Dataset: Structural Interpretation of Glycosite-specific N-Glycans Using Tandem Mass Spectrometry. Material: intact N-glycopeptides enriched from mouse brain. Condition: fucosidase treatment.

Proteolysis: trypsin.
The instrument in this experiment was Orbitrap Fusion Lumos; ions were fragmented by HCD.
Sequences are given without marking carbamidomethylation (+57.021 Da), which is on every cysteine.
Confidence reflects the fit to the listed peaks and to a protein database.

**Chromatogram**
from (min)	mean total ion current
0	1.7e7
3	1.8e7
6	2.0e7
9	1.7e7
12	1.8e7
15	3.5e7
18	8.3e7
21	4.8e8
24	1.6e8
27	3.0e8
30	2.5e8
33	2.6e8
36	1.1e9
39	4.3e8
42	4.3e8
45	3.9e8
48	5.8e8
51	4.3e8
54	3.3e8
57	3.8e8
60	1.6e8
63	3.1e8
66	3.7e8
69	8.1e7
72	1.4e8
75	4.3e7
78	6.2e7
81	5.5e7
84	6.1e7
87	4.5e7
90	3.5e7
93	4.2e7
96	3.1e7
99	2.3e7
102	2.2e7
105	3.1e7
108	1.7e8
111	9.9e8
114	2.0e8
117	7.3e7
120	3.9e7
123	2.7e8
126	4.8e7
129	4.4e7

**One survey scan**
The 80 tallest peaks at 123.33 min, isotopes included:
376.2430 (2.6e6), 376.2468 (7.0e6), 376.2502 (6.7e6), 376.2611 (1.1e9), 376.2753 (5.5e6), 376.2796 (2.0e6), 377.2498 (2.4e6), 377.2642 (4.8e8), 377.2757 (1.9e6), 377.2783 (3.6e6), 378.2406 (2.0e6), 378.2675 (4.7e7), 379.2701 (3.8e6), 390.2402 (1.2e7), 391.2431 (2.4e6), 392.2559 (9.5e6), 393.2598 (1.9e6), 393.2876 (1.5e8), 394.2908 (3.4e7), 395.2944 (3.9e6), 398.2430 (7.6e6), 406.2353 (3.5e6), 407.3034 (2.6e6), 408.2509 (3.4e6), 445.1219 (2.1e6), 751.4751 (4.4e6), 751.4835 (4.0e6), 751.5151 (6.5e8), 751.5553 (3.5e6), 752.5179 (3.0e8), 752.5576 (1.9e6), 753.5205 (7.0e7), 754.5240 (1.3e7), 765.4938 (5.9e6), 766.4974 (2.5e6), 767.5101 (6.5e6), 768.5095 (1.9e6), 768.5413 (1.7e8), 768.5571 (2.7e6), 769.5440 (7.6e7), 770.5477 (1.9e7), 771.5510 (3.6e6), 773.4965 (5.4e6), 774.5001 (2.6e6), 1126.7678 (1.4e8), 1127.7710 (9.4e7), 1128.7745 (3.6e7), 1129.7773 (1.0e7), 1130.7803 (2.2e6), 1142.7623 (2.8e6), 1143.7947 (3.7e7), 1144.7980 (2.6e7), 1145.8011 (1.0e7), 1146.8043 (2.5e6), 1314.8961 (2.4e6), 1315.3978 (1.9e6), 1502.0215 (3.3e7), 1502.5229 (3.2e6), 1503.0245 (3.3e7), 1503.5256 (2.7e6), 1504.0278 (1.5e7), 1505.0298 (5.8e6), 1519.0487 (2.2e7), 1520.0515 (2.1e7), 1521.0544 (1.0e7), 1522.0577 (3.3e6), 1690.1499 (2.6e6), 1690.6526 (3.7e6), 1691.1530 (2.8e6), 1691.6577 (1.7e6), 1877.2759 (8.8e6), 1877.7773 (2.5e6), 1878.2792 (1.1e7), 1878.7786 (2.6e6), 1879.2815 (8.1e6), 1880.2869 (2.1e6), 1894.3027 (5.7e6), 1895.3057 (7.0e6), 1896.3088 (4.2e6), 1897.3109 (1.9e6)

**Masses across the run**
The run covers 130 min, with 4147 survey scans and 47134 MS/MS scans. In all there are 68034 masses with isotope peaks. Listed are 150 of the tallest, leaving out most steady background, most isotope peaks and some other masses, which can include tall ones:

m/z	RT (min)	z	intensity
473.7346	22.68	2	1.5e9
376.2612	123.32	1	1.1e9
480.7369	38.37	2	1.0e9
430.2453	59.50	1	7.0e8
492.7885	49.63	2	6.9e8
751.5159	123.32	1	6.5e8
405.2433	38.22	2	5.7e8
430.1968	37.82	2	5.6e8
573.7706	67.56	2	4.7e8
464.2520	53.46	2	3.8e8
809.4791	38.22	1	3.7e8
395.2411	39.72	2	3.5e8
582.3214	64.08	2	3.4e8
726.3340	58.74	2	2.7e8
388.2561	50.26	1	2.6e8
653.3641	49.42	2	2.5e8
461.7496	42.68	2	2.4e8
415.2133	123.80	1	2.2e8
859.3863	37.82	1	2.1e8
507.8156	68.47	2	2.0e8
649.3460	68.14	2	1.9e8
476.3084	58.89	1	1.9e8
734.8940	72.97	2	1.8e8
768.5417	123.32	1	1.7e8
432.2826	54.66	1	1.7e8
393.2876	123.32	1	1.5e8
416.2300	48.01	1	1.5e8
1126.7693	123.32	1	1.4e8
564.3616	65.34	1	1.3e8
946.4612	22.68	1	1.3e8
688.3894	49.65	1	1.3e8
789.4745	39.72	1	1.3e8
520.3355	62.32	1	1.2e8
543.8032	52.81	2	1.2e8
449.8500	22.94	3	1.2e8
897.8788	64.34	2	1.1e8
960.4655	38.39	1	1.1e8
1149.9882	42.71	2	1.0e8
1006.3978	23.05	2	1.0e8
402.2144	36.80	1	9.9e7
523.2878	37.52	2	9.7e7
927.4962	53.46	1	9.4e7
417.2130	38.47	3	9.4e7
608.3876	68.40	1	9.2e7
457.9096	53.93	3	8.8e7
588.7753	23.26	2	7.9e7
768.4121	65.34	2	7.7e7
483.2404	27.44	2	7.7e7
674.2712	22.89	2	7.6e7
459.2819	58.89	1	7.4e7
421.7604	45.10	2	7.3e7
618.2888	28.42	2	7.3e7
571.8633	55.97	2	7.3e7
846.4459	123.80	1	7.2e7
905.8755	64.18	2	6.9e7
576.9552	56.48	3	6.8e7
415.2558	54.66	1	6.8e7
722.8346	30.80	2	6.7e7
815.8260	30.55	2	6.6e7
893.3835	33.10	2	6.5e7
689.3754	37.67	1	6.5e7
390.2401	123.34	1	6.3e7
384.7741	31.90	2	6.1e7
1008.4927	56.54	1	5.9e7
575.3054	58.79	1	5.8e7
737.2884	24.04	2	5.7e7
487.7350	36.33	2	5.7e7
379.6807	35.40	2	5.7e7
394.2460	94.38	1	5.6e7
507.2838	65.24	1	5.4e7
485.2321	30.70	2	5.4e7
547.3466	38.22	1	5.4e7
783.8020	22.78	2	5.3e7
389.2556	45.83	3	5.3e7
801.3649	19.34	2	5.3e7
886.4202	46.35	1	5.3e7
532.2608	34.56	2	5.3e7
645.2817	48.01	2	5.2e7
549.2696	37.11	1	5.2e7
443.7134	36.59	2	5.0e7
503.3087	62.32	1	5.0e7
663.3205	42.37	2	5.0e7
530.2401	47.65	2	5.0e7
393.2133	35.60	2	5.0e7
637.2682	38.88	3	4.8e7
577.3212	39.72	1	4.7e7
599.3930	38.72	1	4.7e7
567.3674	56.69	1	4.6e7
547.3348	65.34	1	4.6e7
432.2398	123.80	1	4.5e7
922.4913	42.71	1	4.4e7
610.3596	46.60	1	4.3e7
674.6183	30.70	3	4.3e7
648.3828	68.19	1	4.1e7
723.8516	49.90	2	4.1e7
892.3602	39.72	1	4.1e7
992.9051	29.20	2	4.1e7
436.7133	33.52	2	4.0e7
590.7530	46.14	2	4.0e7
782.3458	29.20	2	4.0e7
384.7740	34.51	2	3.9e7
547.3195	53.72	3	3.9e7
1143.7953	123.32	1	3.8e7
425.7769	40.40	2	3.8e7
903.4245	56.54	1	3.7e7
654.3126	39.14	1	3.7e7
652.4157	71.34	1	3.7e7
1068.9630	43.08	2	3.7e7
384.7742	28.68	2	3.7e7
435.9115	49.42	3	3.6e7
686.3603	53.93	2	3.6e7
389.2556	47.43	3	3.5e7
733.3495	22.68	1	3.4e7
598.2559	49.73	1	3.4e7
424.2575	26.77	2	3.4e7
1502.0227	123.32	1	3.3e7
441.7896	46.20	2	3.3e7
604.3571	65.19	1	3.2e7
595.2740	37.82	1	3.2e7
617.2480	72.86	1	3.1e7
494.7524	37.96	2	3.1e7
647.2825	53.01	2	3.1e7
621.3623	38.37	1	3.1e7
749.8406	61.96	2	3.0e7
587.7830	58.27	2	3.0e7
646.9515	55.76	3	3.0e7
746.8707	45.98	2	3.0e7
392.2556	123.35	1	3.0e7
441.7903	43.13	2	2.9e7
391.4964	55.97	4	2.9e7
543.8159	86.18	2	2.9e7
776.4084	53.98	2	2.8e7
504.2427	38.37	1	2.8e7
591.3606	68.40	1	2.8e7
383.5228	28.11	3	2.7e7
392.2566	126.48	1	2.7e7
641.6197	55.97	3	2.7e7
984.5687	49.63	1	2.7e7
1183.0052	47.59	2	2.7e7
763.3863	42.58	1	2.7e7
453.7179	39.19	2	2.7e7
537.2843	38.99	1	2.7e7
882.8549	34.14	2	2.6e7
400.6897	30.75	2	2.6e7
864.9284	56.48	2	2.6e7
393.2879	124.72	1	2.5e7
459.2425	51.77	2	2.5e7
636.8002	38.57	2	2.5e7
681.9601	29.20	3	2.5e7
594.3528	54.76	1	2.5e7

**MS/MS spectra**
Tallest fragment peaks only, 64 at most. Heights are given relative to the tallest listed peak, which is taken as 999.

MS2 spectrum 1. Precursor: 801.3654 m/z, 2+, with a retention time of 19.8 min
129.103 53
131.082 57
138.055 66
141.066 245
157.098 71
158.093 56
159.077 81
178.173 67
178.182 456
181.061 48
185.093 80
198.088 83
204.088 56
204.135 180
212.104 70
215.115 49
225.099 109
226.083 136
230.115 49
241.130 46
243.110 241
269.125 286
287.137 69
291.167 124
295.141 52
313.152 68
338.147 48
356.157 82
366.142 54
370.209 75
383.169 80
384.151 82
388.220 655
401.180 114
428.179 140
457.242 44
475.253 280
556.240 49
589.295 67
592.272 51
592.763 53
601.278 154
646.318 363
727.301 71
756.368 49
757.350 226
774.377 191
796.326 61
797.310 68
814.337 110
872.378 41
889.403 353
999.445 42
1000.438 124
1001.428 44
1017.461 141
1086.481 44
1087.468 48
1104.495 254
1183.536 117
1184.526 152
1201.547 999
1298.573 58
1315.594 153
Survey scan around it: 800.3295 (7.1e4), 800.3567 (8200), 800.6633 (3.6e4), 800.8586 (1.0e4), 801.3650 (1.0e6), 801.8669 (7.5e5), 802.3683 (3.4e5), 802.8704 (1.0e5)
Annotated peaks:
129.103: y1-H2O
131.082: a2
141.066: b2-H2O
157.098: internal PS-CO
159.077: b2
185.093: internal PS
204.135: y2
212.104: internal NP
215.115: internal QN-CO
230.115: internal TQ
243.110: internal QN
269.125: b3-H2O
287.137: b3
291.167: y3
295.141: internal PSQ-H2O
313.152: internal PSQ
356.157: internal GNSP
370.209: y4-H2O
383.169: b4-H2O
384.151: b4-NH3
388.220: y4
401.180: b4
428.179: internal PSQD
457.242: y5-H2O
475.253: y5
556.240: internal PSQDQ
589.295: y6
592.272: y12-H2O++
592.763: y12-NH3++
601.278: y12++
646.318: y7
756.368: y8-H2O
757.350: y8-NH3
774.377: y8
872.378: y9-NH3
889.403: y9
999.445: y10-H2O
1000.438: y10-NH3
1017.461: y10
1086.481: y11-H2O
1087.468: y11-NH3
1104.495: y11
1183.536: y12-H2O
1184.526: y12-NH3
1201.547: y12
1298.573: y13-NH3
1315.594: y13
Candidate sequences:
- GTQNPSQDQGNSPSGK (confidence 99%)

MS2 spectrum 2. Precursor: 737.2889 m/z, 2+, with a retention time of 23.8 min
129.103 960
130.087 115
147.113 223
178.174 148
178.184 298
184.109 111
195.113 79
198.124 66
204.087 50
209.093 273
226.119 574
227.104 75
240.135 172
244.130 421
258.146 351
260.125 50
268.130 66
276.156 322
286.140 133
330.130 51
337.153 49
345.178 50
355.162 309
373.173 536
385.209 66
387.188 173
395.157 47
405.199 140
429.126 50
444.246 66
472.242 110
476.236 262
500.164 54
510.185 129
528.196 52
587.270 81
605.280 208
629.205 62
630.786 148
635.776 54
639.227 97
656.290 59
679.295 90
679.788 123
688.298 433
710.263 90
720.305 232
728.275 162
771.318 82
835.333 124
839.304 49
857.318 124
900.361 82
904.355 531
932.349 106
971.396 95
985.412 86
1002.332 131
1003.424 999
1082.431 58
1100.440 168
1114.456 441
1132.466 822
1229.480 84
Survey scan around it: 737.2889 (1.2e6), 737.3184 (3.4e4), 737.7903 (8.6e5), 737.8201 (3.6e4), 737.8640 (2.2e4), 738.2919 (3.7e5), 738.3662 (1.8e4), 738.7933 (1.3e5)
Annotated peaks:
129.103: y1-H2O
130.087: y1-NH3
147.113: y1
226.119: b2-H2O
227.104: b2-NH3
244.130: b2
258.146: y2-H2O
276.156: y2
330.130: internal EAE
345.178: a3
355.162: b3-H2O
373.173: b3
387.188: y3-H2O
405.199: y3
444.246: a4
472.242: b4
476.236: y4
587.270: y5-H2O
605.280: y5
630.786: y11-H3PO4++
656.290: b6-H3PO4
688.298: precursor-H3PO4++
720.305: y6
728.275: precursor-H2O++
771.318: b7-H3PO4
835.333: y7
900.361: b8-H3PO4
904.355: y8-H3PO4
971.396: b9-H3PO4
1002.332: y8
1003.424: y9-H3PO4
1100.440: b10-H3PO4
1132.466: y10-H3PO4
1229.480: b11-H3PO4
Candidate sequences:
- DKEVS[Phospho]DDEAEEK (confidence 99%)

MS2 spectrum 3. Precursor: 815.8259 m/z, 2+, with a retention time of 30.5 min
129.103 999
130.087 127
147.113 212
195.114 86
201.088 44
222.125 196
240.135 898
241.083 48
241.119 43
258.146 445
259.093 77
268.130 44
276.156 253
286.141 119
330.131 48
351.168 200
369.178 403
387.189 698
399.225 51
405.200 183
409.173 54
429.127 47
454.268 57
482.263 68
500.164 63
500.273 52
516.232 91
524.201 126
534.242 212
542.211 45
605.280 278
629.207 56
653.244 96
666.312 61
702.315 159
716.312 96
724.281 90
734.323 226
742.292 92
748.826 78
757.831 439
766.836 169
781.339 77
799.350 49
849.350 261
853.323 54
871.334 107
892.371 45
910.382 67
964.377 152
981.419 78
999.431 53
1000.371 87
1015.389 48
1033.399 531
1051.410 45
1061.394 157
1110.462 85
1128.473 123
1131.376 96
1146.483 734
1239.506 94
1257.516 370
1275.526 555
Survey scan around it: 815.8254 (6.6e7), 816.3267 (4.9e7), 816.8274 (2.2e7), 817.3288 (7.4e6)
Annotated peaks:
129.103: y1-H2O
130.087: y1-NH3
147.113: y1
201.088: internal EA
240.135: b2-H2O
241.083: internal EE-H2O
241.119: b2-NH3
258.146: b2
259.093: internal EE
276.156: y2
330.131: internal EAE
369.178: b3-H2O
387.189: b3
405.200: y3
482.263: b4-H2O
500.273: b4
516.232: y4-H2O
534.242: y4
605.280: y5
702.315: y12-H3PO4++
716.312: y6-H2O
734.323: y6
742.292: y12-H2O++
766.836: precursor-H3PO4++
799.350: b7-H3PO4
849.350: y7
964.377: y8
999.431: b9-H3PO4
1033.399: y9-H3PO4
1128.473: b10-H3PO4
1131.376: y9
1146.483: y10-H3PO4
1257.516: b11-H3PO4
1275.526: y11-H3PO4
Candidate sequences:
- EKEIS[Phospho]DDEAEEEK (confidence 99%)

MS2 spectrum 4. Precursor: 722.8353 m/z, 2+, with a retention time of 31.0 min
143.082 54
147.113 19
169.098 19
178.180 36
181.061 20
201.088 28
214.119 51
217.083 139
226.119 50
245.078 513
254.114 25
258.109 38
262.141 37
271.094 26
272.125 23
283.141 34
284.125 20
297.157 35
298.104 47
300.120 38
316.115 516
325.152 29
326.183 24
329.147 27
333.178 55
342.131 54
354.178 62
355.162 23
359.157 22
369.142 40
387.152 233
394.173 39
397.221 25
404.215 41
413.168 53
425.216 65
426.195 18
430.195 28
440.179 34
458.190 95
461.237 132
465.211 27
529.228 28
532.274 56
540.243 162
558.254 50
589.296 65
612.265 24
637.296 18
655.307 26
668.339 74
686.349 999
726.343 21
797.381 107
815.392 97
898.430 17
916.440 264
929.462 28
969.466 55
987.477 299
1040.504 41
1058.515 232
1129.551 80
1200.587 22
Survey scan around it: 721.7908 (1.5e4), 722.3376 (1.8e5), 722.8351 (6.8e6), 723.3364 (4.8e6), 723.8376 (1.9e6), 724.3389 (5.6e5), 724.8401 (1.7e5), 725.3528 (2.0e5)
Annotated peaks:
143.082: internal AA
147.113: y1
201.088: internal EA
214.119: internal AAA
217.083: a2
226.119: internal PGA
245.078: b2
254.114: internal EAA-H2O
258.109: internal AAD
262.141: y2
272.125: internal EAA
283.141: internal PGAG
284.125: internal EPG
298.104: b3-H2O
316.115: b3
333.178: y3
354.178: internal PGAGA
355.162: internal EPGA
359.157: a4
369.142: b4-H2O
387.152: b4
404.215: y4
425.216: internal PGAGAA
430.195: a5
440.179: b5-H2O
458.190: b5
461.237: y5
529.228: b6
532.274: y6
589.296: y7
612.265: b7-H2O
668.339: y8-H2O
686.349: y8
797.381: y9-H2O
815.392: y9
898.430: y10-H2O
916.440: y10
969.466: y11-H2O
987.477: y11
1040.504: y12-H2O
1058.515: y12
1129.551: y13
1200.587: y14
Candidate sequences:
- DEAAAATEPGAGAADK (confidence 99%)

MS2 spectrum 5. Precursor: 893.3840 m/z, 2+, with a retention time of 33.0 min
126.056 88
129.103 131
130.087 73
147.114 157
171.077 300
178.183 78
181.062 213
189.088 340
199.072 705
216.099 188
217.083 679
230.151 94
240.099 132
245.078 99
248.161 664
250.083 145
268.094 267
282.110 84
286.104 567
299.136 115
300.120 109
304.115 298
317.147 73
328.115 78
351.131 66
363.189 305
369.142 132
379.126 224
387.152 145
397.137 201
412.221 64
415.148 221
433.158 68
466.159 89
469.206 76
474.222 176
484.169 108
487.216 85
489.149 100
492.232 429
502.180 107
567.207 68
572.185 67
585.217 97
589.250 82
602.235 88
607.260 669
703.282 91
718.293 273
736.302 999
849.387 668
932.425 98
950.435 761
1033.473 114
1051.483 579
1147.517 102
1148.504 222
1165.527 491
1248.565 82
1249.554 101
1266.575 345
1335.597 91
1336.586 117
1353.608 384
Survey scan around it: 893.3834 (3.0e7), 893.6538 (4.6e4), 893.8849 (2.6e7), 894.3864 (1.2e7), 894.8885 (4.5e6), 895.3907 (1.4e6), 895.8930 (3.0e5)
Annotated peaks:
129.103: y1-H2O
130.087: y1-NH3
147.114: y1
189.088: a2
199.072: b2-H2O
216.099: internal TN
217.083: b2
230.151: y2-H2O
245.078: internal ED
248.161: y2
286.104: b3-H2O
299.136: internal TNT-H2O
304.115: b3
317.147: internal TNT
363.189: y3
415.148: b4-H2O
433.158: b4
474.222: y4-H2O
489.149: internal EDED
492.232: y4
502.180: b5-H2O
589.250: y5-H2O
607.260: y5
718.293: y6-H2O
736.302: y6
849.387: y7
932.425: y8-H2O
950.435: y8
1033.473: y9-H2O
1051.483: y9
1147.517: y10-H2O
1148.504: y10-NH3
1165.527: y10
1248.565: y11-H2O
1249.554: y11-NH3
1266.575: y11
1335.597: y12-H2O
1336.586: y12-NH3
1353.608: y12
Candidate sequences:
- ESSESTNTTIEDEDTK (confidence 99%)

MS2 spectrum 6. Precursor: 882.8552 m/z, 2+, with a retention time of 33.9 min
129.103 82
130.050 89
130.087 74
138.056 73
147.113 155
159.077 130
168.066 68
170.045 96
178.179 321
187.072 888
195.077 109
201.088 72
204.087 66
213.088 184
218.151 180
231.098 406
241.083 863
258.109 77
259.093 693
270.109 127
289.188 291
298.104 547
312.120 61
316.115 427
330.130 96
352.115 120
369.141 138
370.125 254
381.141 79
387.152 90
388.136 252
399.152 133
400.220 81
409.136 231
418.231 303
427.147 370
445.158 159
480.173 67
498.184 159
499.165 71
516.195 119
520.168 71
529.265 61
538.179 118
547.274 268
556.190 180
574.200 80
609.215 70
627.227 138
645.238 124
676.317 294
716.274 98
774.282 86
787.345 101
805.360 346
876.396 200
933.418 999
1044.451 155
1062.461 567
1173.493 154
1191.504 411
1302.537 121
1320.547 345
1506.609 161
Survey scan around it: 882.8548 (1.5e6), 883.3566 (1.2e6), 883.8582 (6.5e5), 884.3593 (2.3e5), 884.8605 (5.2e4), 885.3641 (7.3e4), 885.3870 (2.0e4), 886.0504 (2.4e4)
Annotated peaks:
129.103: y1-H2O
130.087: y1-NH3
147.113: y1
159.077: internal EG-CO
187.072: internal EG
201.088: internal AE
218.151: y2
231.098: a2
241.083: b2-H2O
258.109: internal EGA
259.093: b2
289.188: y3
298.104: b3-H2O
312.120: internal AEE-H2O
316.115: b3
330.130: internal AEE
370.125: internal EEE-H2O
387.152: internal EEGA
388.136: internal EEE
400.220: y4-H2O
418.231: y4
427.147: b4-H2O
445.158: b4
529.265: y5-H2O
547.274: y5
556.190: b5-H2O
574.200: b5
676.317: y6
787.345: y7-H2O
805.360: y7
876.396: y8
933.418: y9
1044.451: y10-H2O
1062.461: y10
1173.493: y11-H2O
1191.504: y11
1302.537: y12-H2O
1320.547: y12
1506.609: y14
Candidate sequences:
- EEGEEEEGAEEEEAAK (confidence 99%)

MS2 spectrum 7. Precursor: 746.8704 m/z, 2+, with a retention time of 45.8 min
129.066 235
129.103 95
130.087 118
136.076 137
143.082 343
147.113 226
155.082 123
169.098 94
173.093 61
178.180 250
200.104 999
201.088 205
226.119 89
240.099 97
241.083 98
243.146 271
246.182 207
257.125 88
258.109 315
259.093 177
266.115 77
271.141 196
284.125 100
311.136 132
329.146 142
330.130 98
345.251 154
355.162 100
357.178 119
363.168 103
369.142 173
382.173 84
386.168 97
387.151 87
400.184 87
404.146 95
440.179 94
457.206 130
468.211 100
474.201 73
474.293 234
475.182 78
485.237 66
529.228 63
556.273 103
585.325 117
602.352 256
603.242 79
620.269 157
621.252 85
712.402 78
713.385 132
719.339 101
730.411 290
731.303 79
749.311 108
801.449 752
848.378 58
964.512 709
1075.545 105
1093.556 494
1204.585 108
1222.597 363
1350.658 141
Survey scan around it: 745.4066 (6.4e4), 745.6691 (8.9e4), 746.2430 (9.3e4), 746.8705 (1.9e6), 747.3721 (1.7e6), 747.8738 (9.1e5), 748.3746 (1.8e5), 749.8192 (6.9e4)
Annotated peaks:
129.066: internal AG
129.103: y1-H2O
130.087: y1-NH3
136.076: imm. Y
143.082: b2
147.113: y1
173.093: internal AE-CO
200.104: b3
201.088: internal AE
240.099: internal QE-H2O
241.083: internal EE-H2O
243.146: a4
246.182: y2
257.125: internal QQ
258.109: internal QE
259.093: internal EE
271.141: b4
329.146: internal AGAE
330.130: internal AEE
345.251: y3
357.178: internal QEV
363.168: internal YAQ
382.173: b5-H2O
386.168: internal QQE
387.151: internal GAEE
400.184: b5
457.206: internal AQQE
474.293: y4
485.237: internal QQEV
529.228: b6
585.325: y5-NH3
602.352: y5
712.402: y6-H2O
713.385: y6-NH3
730.411: y6
801.449: y7
964.512: y8
1075.545: y9-H2O
1093.556: y9
1204.585: y10-H2O
1222.597: y10
1350.658: y12
Candidate sequences:
- AAGAEEYAQQEVVK (confidence 99%)

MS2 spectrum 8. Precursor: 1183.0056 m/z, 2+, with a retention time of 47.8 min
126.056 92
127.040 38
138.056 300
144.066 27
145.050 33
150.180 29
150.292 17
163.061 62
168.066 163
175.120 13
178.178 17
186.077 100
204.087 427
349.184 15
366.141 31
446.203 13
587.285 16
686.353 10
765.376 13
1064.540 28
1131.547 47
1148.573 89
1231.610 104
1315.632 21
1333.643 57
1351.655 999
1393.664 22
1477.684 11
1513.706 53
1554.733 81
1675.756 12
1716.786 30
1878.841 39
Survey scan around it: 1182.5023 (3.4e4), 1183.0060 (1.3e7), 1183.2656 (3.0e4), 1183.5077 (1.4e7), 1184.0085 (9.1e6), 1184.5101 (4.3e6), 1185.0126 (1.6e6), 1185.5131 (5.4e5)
Annotated peaks:
138.056: HexNAc fragment oxonium
144.066: HexNAc fragment oxonium
168.066: HexNAc-2H2O oxonium
175.120: y1
186.077: HexNAc-H2O oxonium
204.087: HexNAc oxonium
349.184: y3
366.141: HexHexNAc oxonium
446.203: y4-NH3
587.285: b5
686.353: b6
1148.573: Y0
1351.655: Y1
1554.733: Y2
1716.786: Y3
1878.841: Y4
Candidate sequences:
- GTEWLVN[Glycan:HexNAc2Hex5]SSR (confidence 90%)

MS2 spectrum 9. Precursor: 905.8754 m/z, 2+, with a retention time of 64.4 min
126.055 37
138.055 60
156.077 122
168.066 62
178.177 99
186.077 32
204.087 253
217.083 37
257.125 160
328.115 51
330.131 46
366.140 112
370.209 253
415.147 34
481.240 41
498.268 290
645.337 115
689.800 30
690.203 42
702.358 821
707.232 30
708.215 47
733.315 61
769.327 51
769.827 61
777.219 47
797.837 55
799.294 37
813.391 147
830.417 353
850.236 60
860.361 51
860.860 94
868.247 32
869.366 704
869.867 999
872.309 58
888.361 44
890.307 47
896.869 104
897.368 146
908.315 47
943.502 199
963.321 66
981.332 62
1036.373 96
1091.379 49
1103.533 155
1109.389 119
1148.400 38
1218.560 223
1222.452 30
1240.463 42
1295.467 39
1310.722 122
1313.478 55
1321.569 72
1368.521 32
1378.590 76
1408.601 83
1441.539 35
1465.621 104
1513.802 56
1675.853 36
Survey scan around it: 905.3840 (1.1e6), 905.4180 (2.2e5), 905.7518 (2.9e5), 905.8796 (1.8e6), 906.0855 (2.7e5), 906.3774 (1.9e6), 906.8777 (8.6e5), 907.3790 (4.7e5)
Annotated peaks:
156.077: y1
217.083: b2
257.125: y2
328.115: b3-H2O
370.209: y3
415.147: b4-H2O
481.240: y4-NH3
498.268: y4
645.337: y5
689.800: y11++
690.203: b6-H2O
702.358: y6
708.215: b6
733.315: y12++
797.837: y13++
813.391: y7-NH3
830.417: y7
850.236: b7-H2O
868.247: b7
896.869: precursor-H2O++
897.368: precursor-NH3++
943.502: y8
963.321: b8-H2O
981.332: b8
1091.379: b9-H2O
1103.533: y9
1109.389: b9
1148.400: b10-H2O
1218.560: y10
1295.467: b11-H2O
1313.478: b11
1378.590: y11
1441.539: b12
1465.621: y12
Candidate sequences:
- ESESCDCLQGFQLTH (confidence 99%)

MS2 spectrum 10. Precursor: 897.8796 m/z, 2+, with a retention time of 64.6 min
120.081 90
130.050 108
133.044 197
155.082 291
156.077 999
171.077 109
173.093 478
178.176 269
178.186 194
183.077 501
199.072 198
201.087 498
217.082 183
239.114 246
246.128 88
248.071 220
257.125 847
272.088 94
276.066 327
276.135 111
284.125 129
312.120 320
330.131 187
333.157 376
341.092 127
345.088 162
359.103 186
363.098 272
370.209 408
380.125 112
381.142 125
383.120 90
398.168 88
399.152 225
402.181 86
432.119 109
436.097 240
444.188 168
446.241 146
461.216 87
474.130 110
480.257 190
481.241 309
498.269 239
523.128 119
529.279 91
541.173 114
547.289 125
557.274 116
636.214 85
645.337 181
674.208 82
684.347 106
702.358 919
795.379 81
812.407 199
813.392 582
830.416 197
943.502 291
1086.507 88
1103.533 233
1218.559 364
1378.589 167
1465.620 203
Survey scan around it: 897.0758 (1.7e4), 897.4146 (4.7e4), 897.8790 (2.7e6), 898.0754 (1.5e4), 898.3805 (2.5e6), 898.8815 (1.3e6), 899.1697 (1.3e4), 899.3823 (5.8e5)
Annotated peaks:
120.081: imm. F
133.044: imm. C(cam)
156.077: y1
173.093: a2
183.077: b2-H2O
199.072: internal ES-H2O
201.087: b2
217.082: internal ES
239.114: y2-H2O
248.071: internal SC
257.125: y2
276.066: internal CD
276.135: internal FQ
312.120: b3-H2O
330.131: b3
333.157: internal QGF
345.088: internal SCD-H2O
363.098: internal SCD
370.209: y3
399.152: b4-H2O
402.181: internal CLQ
436.097: internal CDC
446.241: internal LQGF
461.216: internal QGFQ
480.257: y4-H2O
481.241: y4-NH3
498.269: y4
523.128: internal SCDC
645.337: y5
674.208: b6-H2O
684.347: y6-H2O
702.358: y6
812.407: y7-H2O
813.392: y7-NH3
830.416: y7
943.502: y8
1086.507: y9-NH3
1103.533: y9
1218.559: y10
1378.589: y11
1465.620: y12
Candidate sequences:
- EAESCDCLQGFQLTH (confidence 99%)

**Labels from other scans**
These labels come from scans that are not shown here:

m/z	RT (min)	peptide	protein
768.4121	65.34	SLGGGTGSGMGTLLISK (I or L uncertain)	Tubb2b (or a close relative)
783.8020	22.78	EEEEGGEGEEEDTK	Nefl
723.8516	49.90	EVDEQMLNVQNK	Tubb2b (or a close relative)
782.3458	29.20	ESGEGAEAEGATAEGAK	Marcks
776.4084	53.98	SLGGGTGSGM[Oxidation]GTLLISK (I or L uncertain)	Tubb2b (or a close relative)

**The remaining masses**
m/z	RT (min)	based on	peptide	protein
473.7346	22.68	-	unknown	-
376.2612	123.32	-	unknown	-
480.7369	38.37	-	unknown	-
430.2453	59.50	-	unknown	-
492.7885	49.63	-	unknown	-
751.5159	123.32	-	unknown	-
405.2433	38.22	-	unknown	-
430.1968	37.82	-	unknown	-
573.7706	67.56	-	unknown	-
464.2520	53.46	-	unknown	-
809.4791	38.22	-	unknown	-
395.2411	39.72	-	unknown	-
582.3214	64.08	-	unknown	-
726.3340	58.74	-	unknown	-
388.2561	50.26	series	likely an ethoxylated polymer, one of a series 44.026 Da apart in neutral mass	-
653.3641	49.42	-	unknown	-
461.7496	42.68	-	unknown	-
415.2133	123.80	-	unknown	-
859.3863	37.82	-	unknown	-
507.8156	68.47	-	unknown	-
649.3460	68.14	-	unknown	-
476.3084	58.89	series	likely an ethoxylated polymer, one of a series 44.026 Da apart in neutral mass	-
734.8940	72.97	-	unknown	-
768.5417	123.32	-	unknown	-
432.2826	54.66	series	likely an ethoxylated polymer, one of a series 44.026 Da apart in neutral mass	-
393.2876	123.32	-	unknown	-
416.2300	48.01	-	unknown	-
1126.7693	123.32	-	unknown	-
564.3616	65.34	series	likely an ethoxylated polymer, one of a series 44.026 Da apart in neutral mass	-
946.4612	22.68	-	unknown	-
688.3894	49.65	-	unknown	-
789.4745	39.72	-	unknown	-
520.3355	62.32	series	likely an ethoxylated polymer, one of a series 44.026 Da apart in neutral mass	-
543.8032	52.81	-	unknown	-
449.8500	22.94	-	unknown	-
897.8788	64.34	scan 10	EAESCDCLQGFQLTH	Tubb4b (or a close relative)
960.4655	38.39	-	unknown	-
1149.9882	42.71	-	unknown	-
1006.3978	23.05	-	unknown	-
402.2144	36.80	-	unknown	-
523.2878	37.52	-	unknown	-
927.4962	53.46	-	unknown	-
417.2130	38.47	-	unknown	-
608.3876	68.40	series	likely an ethoxylated polymer, one of a series 44.026 Da apart in neutral mass	-
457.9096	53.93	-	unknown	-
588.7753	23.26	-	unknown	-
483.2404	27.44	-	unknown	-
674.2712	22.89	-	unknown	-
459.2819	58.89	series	likely an ethoxylated polymer, one of a series 44.026 Da apart in neutral mass	-
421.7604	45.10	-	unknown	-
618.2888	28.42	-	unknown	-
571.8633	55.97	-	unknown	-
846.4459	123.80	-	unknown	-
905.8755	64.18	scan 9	ESESCDCLQGFQLTH	Tubb2b (or a close relative)
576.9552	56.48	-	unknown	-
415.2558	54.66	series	likely an ethoxylated polymer, one of a series 44.026 Da apart in neutral mass	-
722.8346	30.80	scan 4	DEAAAATEPGAGAADK	Marcks
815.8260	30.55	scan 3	EKEIS[Phospho]DDEAEEEK	Hsp90ab1
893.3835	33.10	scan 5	ESSESTNTTIEDEDTK	Camk2a
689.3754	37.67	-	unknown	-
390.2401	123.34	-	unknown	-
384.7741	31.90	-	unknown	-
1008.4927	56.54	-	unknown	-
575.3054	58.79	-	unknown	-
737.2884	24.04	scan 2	DKEVS[Phospho]DDEAEEK	Hsp90aa1
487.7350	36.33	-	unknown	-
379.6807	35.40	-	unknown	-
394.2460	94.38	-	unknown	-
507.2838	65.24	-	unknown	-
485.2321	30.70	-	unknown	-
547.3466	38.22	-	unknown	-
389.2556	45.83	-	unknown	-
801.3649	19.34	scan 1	GTQNPSQDQGNSPSGK	SEMG2 (or a close relative)
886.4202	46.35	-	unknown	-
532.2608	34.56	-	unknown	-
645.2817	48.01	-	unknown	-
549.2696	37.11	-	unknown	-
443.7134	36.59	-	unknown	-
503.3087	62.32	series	likely an ethoxylated polymer, one of a series 44.026 Da apart in neutral mass	-
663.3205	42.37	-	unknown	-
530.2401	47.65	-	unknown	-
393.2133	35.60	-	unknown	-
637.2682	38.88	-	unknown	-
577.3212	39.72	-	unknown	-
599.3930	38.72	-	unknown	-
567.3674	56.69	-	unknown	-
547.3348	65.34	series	likely an ethoxylated polymer, one of a series 44.026 Da apart in neutral mass	-
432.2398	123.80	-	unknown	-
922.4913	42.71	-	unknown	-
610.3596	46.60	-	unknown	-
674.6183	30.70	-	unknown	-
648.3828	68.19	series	likely an ethoxylated polymer, one of a series 44.026 Da apart in neutral mass	-
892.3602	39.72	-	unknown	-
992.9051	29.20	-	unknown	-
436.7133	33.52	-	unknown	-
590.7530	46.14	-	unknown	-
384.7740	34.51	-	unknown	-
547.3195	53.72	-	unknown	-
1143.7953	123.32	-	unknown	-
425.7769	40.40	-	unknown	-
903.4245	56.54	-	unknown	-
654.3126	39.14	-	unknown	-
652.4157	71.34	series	likely an ethoxylated polymer, one of a series 44.026 Da apart in neutral mass	-
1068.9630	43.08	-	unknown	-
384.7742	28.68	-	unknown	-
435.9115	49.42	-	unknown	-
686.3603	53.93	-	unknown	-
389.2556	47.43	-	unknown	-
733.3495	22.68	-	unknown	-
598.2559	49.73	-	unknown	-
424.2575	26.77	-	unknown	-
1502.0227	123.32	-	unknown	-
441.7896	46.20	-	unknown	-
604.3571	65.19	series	likely an ethoxylated polymer, one of a series 44.026 Da apart in neutral mass	-
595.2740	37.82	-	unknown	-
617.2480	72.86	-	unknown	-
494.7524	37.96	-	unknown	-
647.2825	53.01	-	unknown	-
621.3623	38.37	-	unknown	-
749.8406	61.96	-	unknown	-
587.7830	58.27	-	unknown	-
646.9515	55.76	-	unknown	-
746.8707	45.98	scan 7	AAGAEEYAQQEVVK	Cnp
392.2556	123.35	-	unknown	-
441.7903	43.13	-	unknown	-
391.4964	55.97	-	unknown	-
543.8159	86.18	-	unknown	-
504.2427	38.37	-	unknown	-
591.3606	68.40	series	likely an ethoxylated polymer, one of a series 44.026 Da apart in neutral mass	-
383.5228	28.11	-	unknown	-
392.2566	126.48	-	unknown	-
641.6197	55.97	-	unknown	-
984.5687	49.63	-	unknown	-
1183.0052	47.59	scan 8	GTEWLVN[Glycan:HexNAc2Hex5]SSR	Cntn1
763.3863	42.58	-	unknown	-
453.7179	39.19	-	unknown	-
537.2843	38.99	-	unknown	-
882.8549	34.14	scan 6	EEGEEEEGAEEEEAAK	Nefl
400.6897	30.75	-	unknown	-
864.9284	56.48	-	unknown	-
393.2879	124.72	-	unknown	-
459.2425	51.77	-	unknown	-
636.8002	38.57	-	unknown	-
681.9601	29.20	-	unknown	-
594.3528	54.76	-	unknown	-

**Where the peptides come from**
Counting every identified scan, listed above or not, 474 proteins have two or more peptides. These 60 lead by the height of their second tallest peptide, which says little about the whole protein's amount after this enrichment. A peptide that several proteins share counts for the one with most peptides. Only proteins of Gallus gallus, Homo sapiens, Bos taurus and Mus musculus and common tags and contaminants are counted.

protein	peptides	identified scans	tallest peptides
Tubulin beta-2B chain (Tubb2b, Q9CWF2) (or a close relative)	22	61	7.7e7 6.9e7 4.1e7
Myristoylated alanine-rich C-kinase substrate (Marcks, P26645)	14	81	6.7e7 4.0e7 1.1e7
Neurofilament light polypeptide (Nefl, P08551)	18	74	5.3e7 2.6e7 8.9e6
Brain acid soluble protein 1 (Basp1, Q91XV3)	12	53	2.1e7 1.4e7 6.1e6
Endoplasmin (Hsp90b1, P08113)	7	13	2.4e7 1.3e7 4.5e5
Sodium/potassium-transporting ATPase subunit alpha-3 (Atp1a3, Q6PIC6)	26	59	1.6e7 8.1e6 3.5e6
Tubulin beta-3 chain (Tubb3, Q9ERD7) (or a close relative)	10	15	1.3e7 7.1e6 1.8e6
Neurofilament heavy polypeptide (Nefh, P19246)	7	28	1.2e7 6.8e6 7.4e5
Tubulin alpha-1A chain (Tuba1a, P68369) (or a close relative)	24	51	1.0e7 6.5e6 4.5e6
Tubulin beta-4B chain (Tubb4b, P68372) (or a close relative)	11	23	1.1e8 6.2e6 2.5e6
Syntaxin-1B (Stx1b, P61264)	9	27	7.2e6 5.8e6 3.9e6
Neurofilament medium polypeptide (Nefm, P08553)	15	39	5.0e6 4.6e6 3.3e6
Sodium/potassium-transporting ATPase subunit beta-2 (Atp1b2, P14231)	2	47	1.6e7 4.5e6
Neural cell adhesion molecule 1 (Ncam1, P13595)	11	32	1.6e7 4.1e6 2.3e6
Albumin (ALB, P02769, Bos taurus)	11	24	9.5e6 4.1e6 2.2e6
Heat shock protein HSP 90-alpha (Hsp90aa1, P07901)	5	19	5.7e7 4.0e6 4.0e5
Ankyrin-2 (Ank2, Q8C8R3)	17	37	6.4e6 3.6e6 7.4e5
Neuroplastin (Nptn, P97300)	7	91	1.5e7 3.4e6 3.1e6
Contactin-1 (Cntn1, P12960)	12	80	2.7e7 3.3e6 3.1e6
Sodium/potassium-transporting ATPase subunit beta-1 (Atp1b1, P14094)	6	26	3.2e6 3.2e6 1.7e6
Prenylcysteine oxidase 1 (Pcyox1, Q9CQF9)	2	5	3.8e6 3.1e6
Calcium/calmodulin-dependent protein kinase type II subunit beta (Camk2b, P28652)	9	36	1.2e7 2.9e6 4.3e5
Heat shock protein HSP 90-beta (Hsp90ab1, P11499)	8	21	6.6e7 2.9e6 2.2e6
Disintegrin and metalloproteinase domain-containing protein 22 (Adam22, Q9R1V6)	4	21	1.0e7 2.8e6 5.0e4
Synaptosomal-associated protein 25 (Snap25, P60879)	7	10	2.8e6 2.8e6 7.4e5
Synaptotagmin-1 (Syt1, P46096)	5	16	5.8e6 2.6e6 3.4e5
Tyrosine-protein phosphatase non-receptor type substrate 1 (Sirpa, P97797)	5	39	5.6e6 2.5e6 1.0e6
Glyceraldehyde-3-phosphate dehydrogenase (Gapdh, P16858)	8	12	2.5e6 2.5e6 1.9e6
BDNF/NT-3 growth factors receptor (Ntrk2, P15209)	3	37	3.8e6 2.3e6 3.5e5
Microtubule-associated protein 2 (Map2, P20357)	15	22	3.9e6 2.3e6 2.2e6
Rab GDP dissociation inhibitor alpha (Gdi1, P50396)	4	12	4.3e6 2.2e6 1.8e6
Alpha-synuclein (Snca, O55042)	4	9	2.5e6 2.2e6 2.2e5
14-3-3 protein epsilon (Ywhae, P62259)	4	18	3.6e6 1.9e6 6.6e5
Thy-1 membrane glycoprotein (Thy1, P01831)	5	80	1.1e7 1.8e6 4.6e5
Neurofascin (Nfasc, Q810U3)	9	15	9.3e6 1.8e6 3.1e5
ATP synthase F(1) complex subunit alpha, mitochondrial (Atp5f1a, Q03265)	5	10	5.5e6 1.8e6 3.3e5
Excitatory amino acid transporter 2 (Slc1a2, P43006)	6	39	2.4e6 1.7e6 7.6e5
Opioid-binding protein/cell adhesion molecule (OPCML, P11834, Bos taurus)	2	18	2.7e6 1.7e6
Semenogelin-2 (SEMG2, Q02383, Homo sapiens)	11	40	5.3e7 1.6e6 1.2e6
Protein disulfide-isomerase TMX3 (Tmx3, Q8BXZ1)	2	9	1.6e6 1.6e6
Eukaryotic translation initiation factor 4B (Eif4b, Q8BGD9)	2	4	2.2e6 1.6e6
Band 4.1-like protein 3 (Epb41l3, Q9WV92)	9	15	1.9e6 1.5e6 2.8e5
Spectrin beta chain, non-erythrocytic 1 (Sptbn1, Q62261)	25	54	7.2e6 1.4e6 1.2e6
Contactin-associated protein-like 2 (Cntnap2, Q9CPW0)	8	12	2.0e6 1.4e6 9.9e5
14-3-3 protein zeta/delta (Ywhaz, P63101)	4	12	1.2e7 1.4e6 9.6e5
Gamma-aminobutyric acid receptor subunit alpha-1 (Gabra1, P62812)	2	11	2.6e6 1.4e6
Dihydropyrimidinase-related protein 2 (Dpysl2, O08553)	6	10	2.1e6 1.4e6 8.2e5
Prolow-density lipoprotein receptor-related protein 1 (Lrp1, Q91ZX7)	13	26	1.4e6 1.3e6 9.3e5
Spectrin alpha chain, non-erythrocytic 1 (Sptan1, P16546)	18	25	1.8e6 1.3e6 4.3e5
Syntaxin-1A (Stx1a, O35526)	5	12	4.3e6 1.3e6 5.7e5
Disintegrin and metalloproteinase domain-containing protein 10 (Adam10, O35598)	4	9	1.4e6 1.3e6 2.2e5
Protein bassoon (Bsn, O88737)	12	28	1.3e6 1.2e6 4.8e5
CD166 antigen (Alcam, Q61490)	3	14	1.3e6 1.2e6 1.6e5
Neural cell adhesion molecule 2 (Ncam2, O35136)	2	3	3.4e6 1.2e6
Synapsin-1 (Syn1, O88935)	17	56	1.6e6 1.1e6 9.9e5
Glutamate receptor ionotropic, NMDA 1 (Grin1, P35438)	6	32	1.6e6 1.1e6 9.3e5
Neural cell adhesion molecule L1 (L1cam, P11627)	7	23	2.4e6 1.1e6 8.8e5
Sarcoplasmic/endoplasmic reticulum calcium ATPase 2 (Atp2a2, O55143)	8	13	1.2e6 1.1e6 9.0e5
Oligodendrocyte-myelin glycoprotein (Omg, Q63912)	3	29	4.4e6 1.0e6 8.9e5
Neuromodulin (Gap43, P06837)	4	13	2.1e6 9.8e5 1.8e5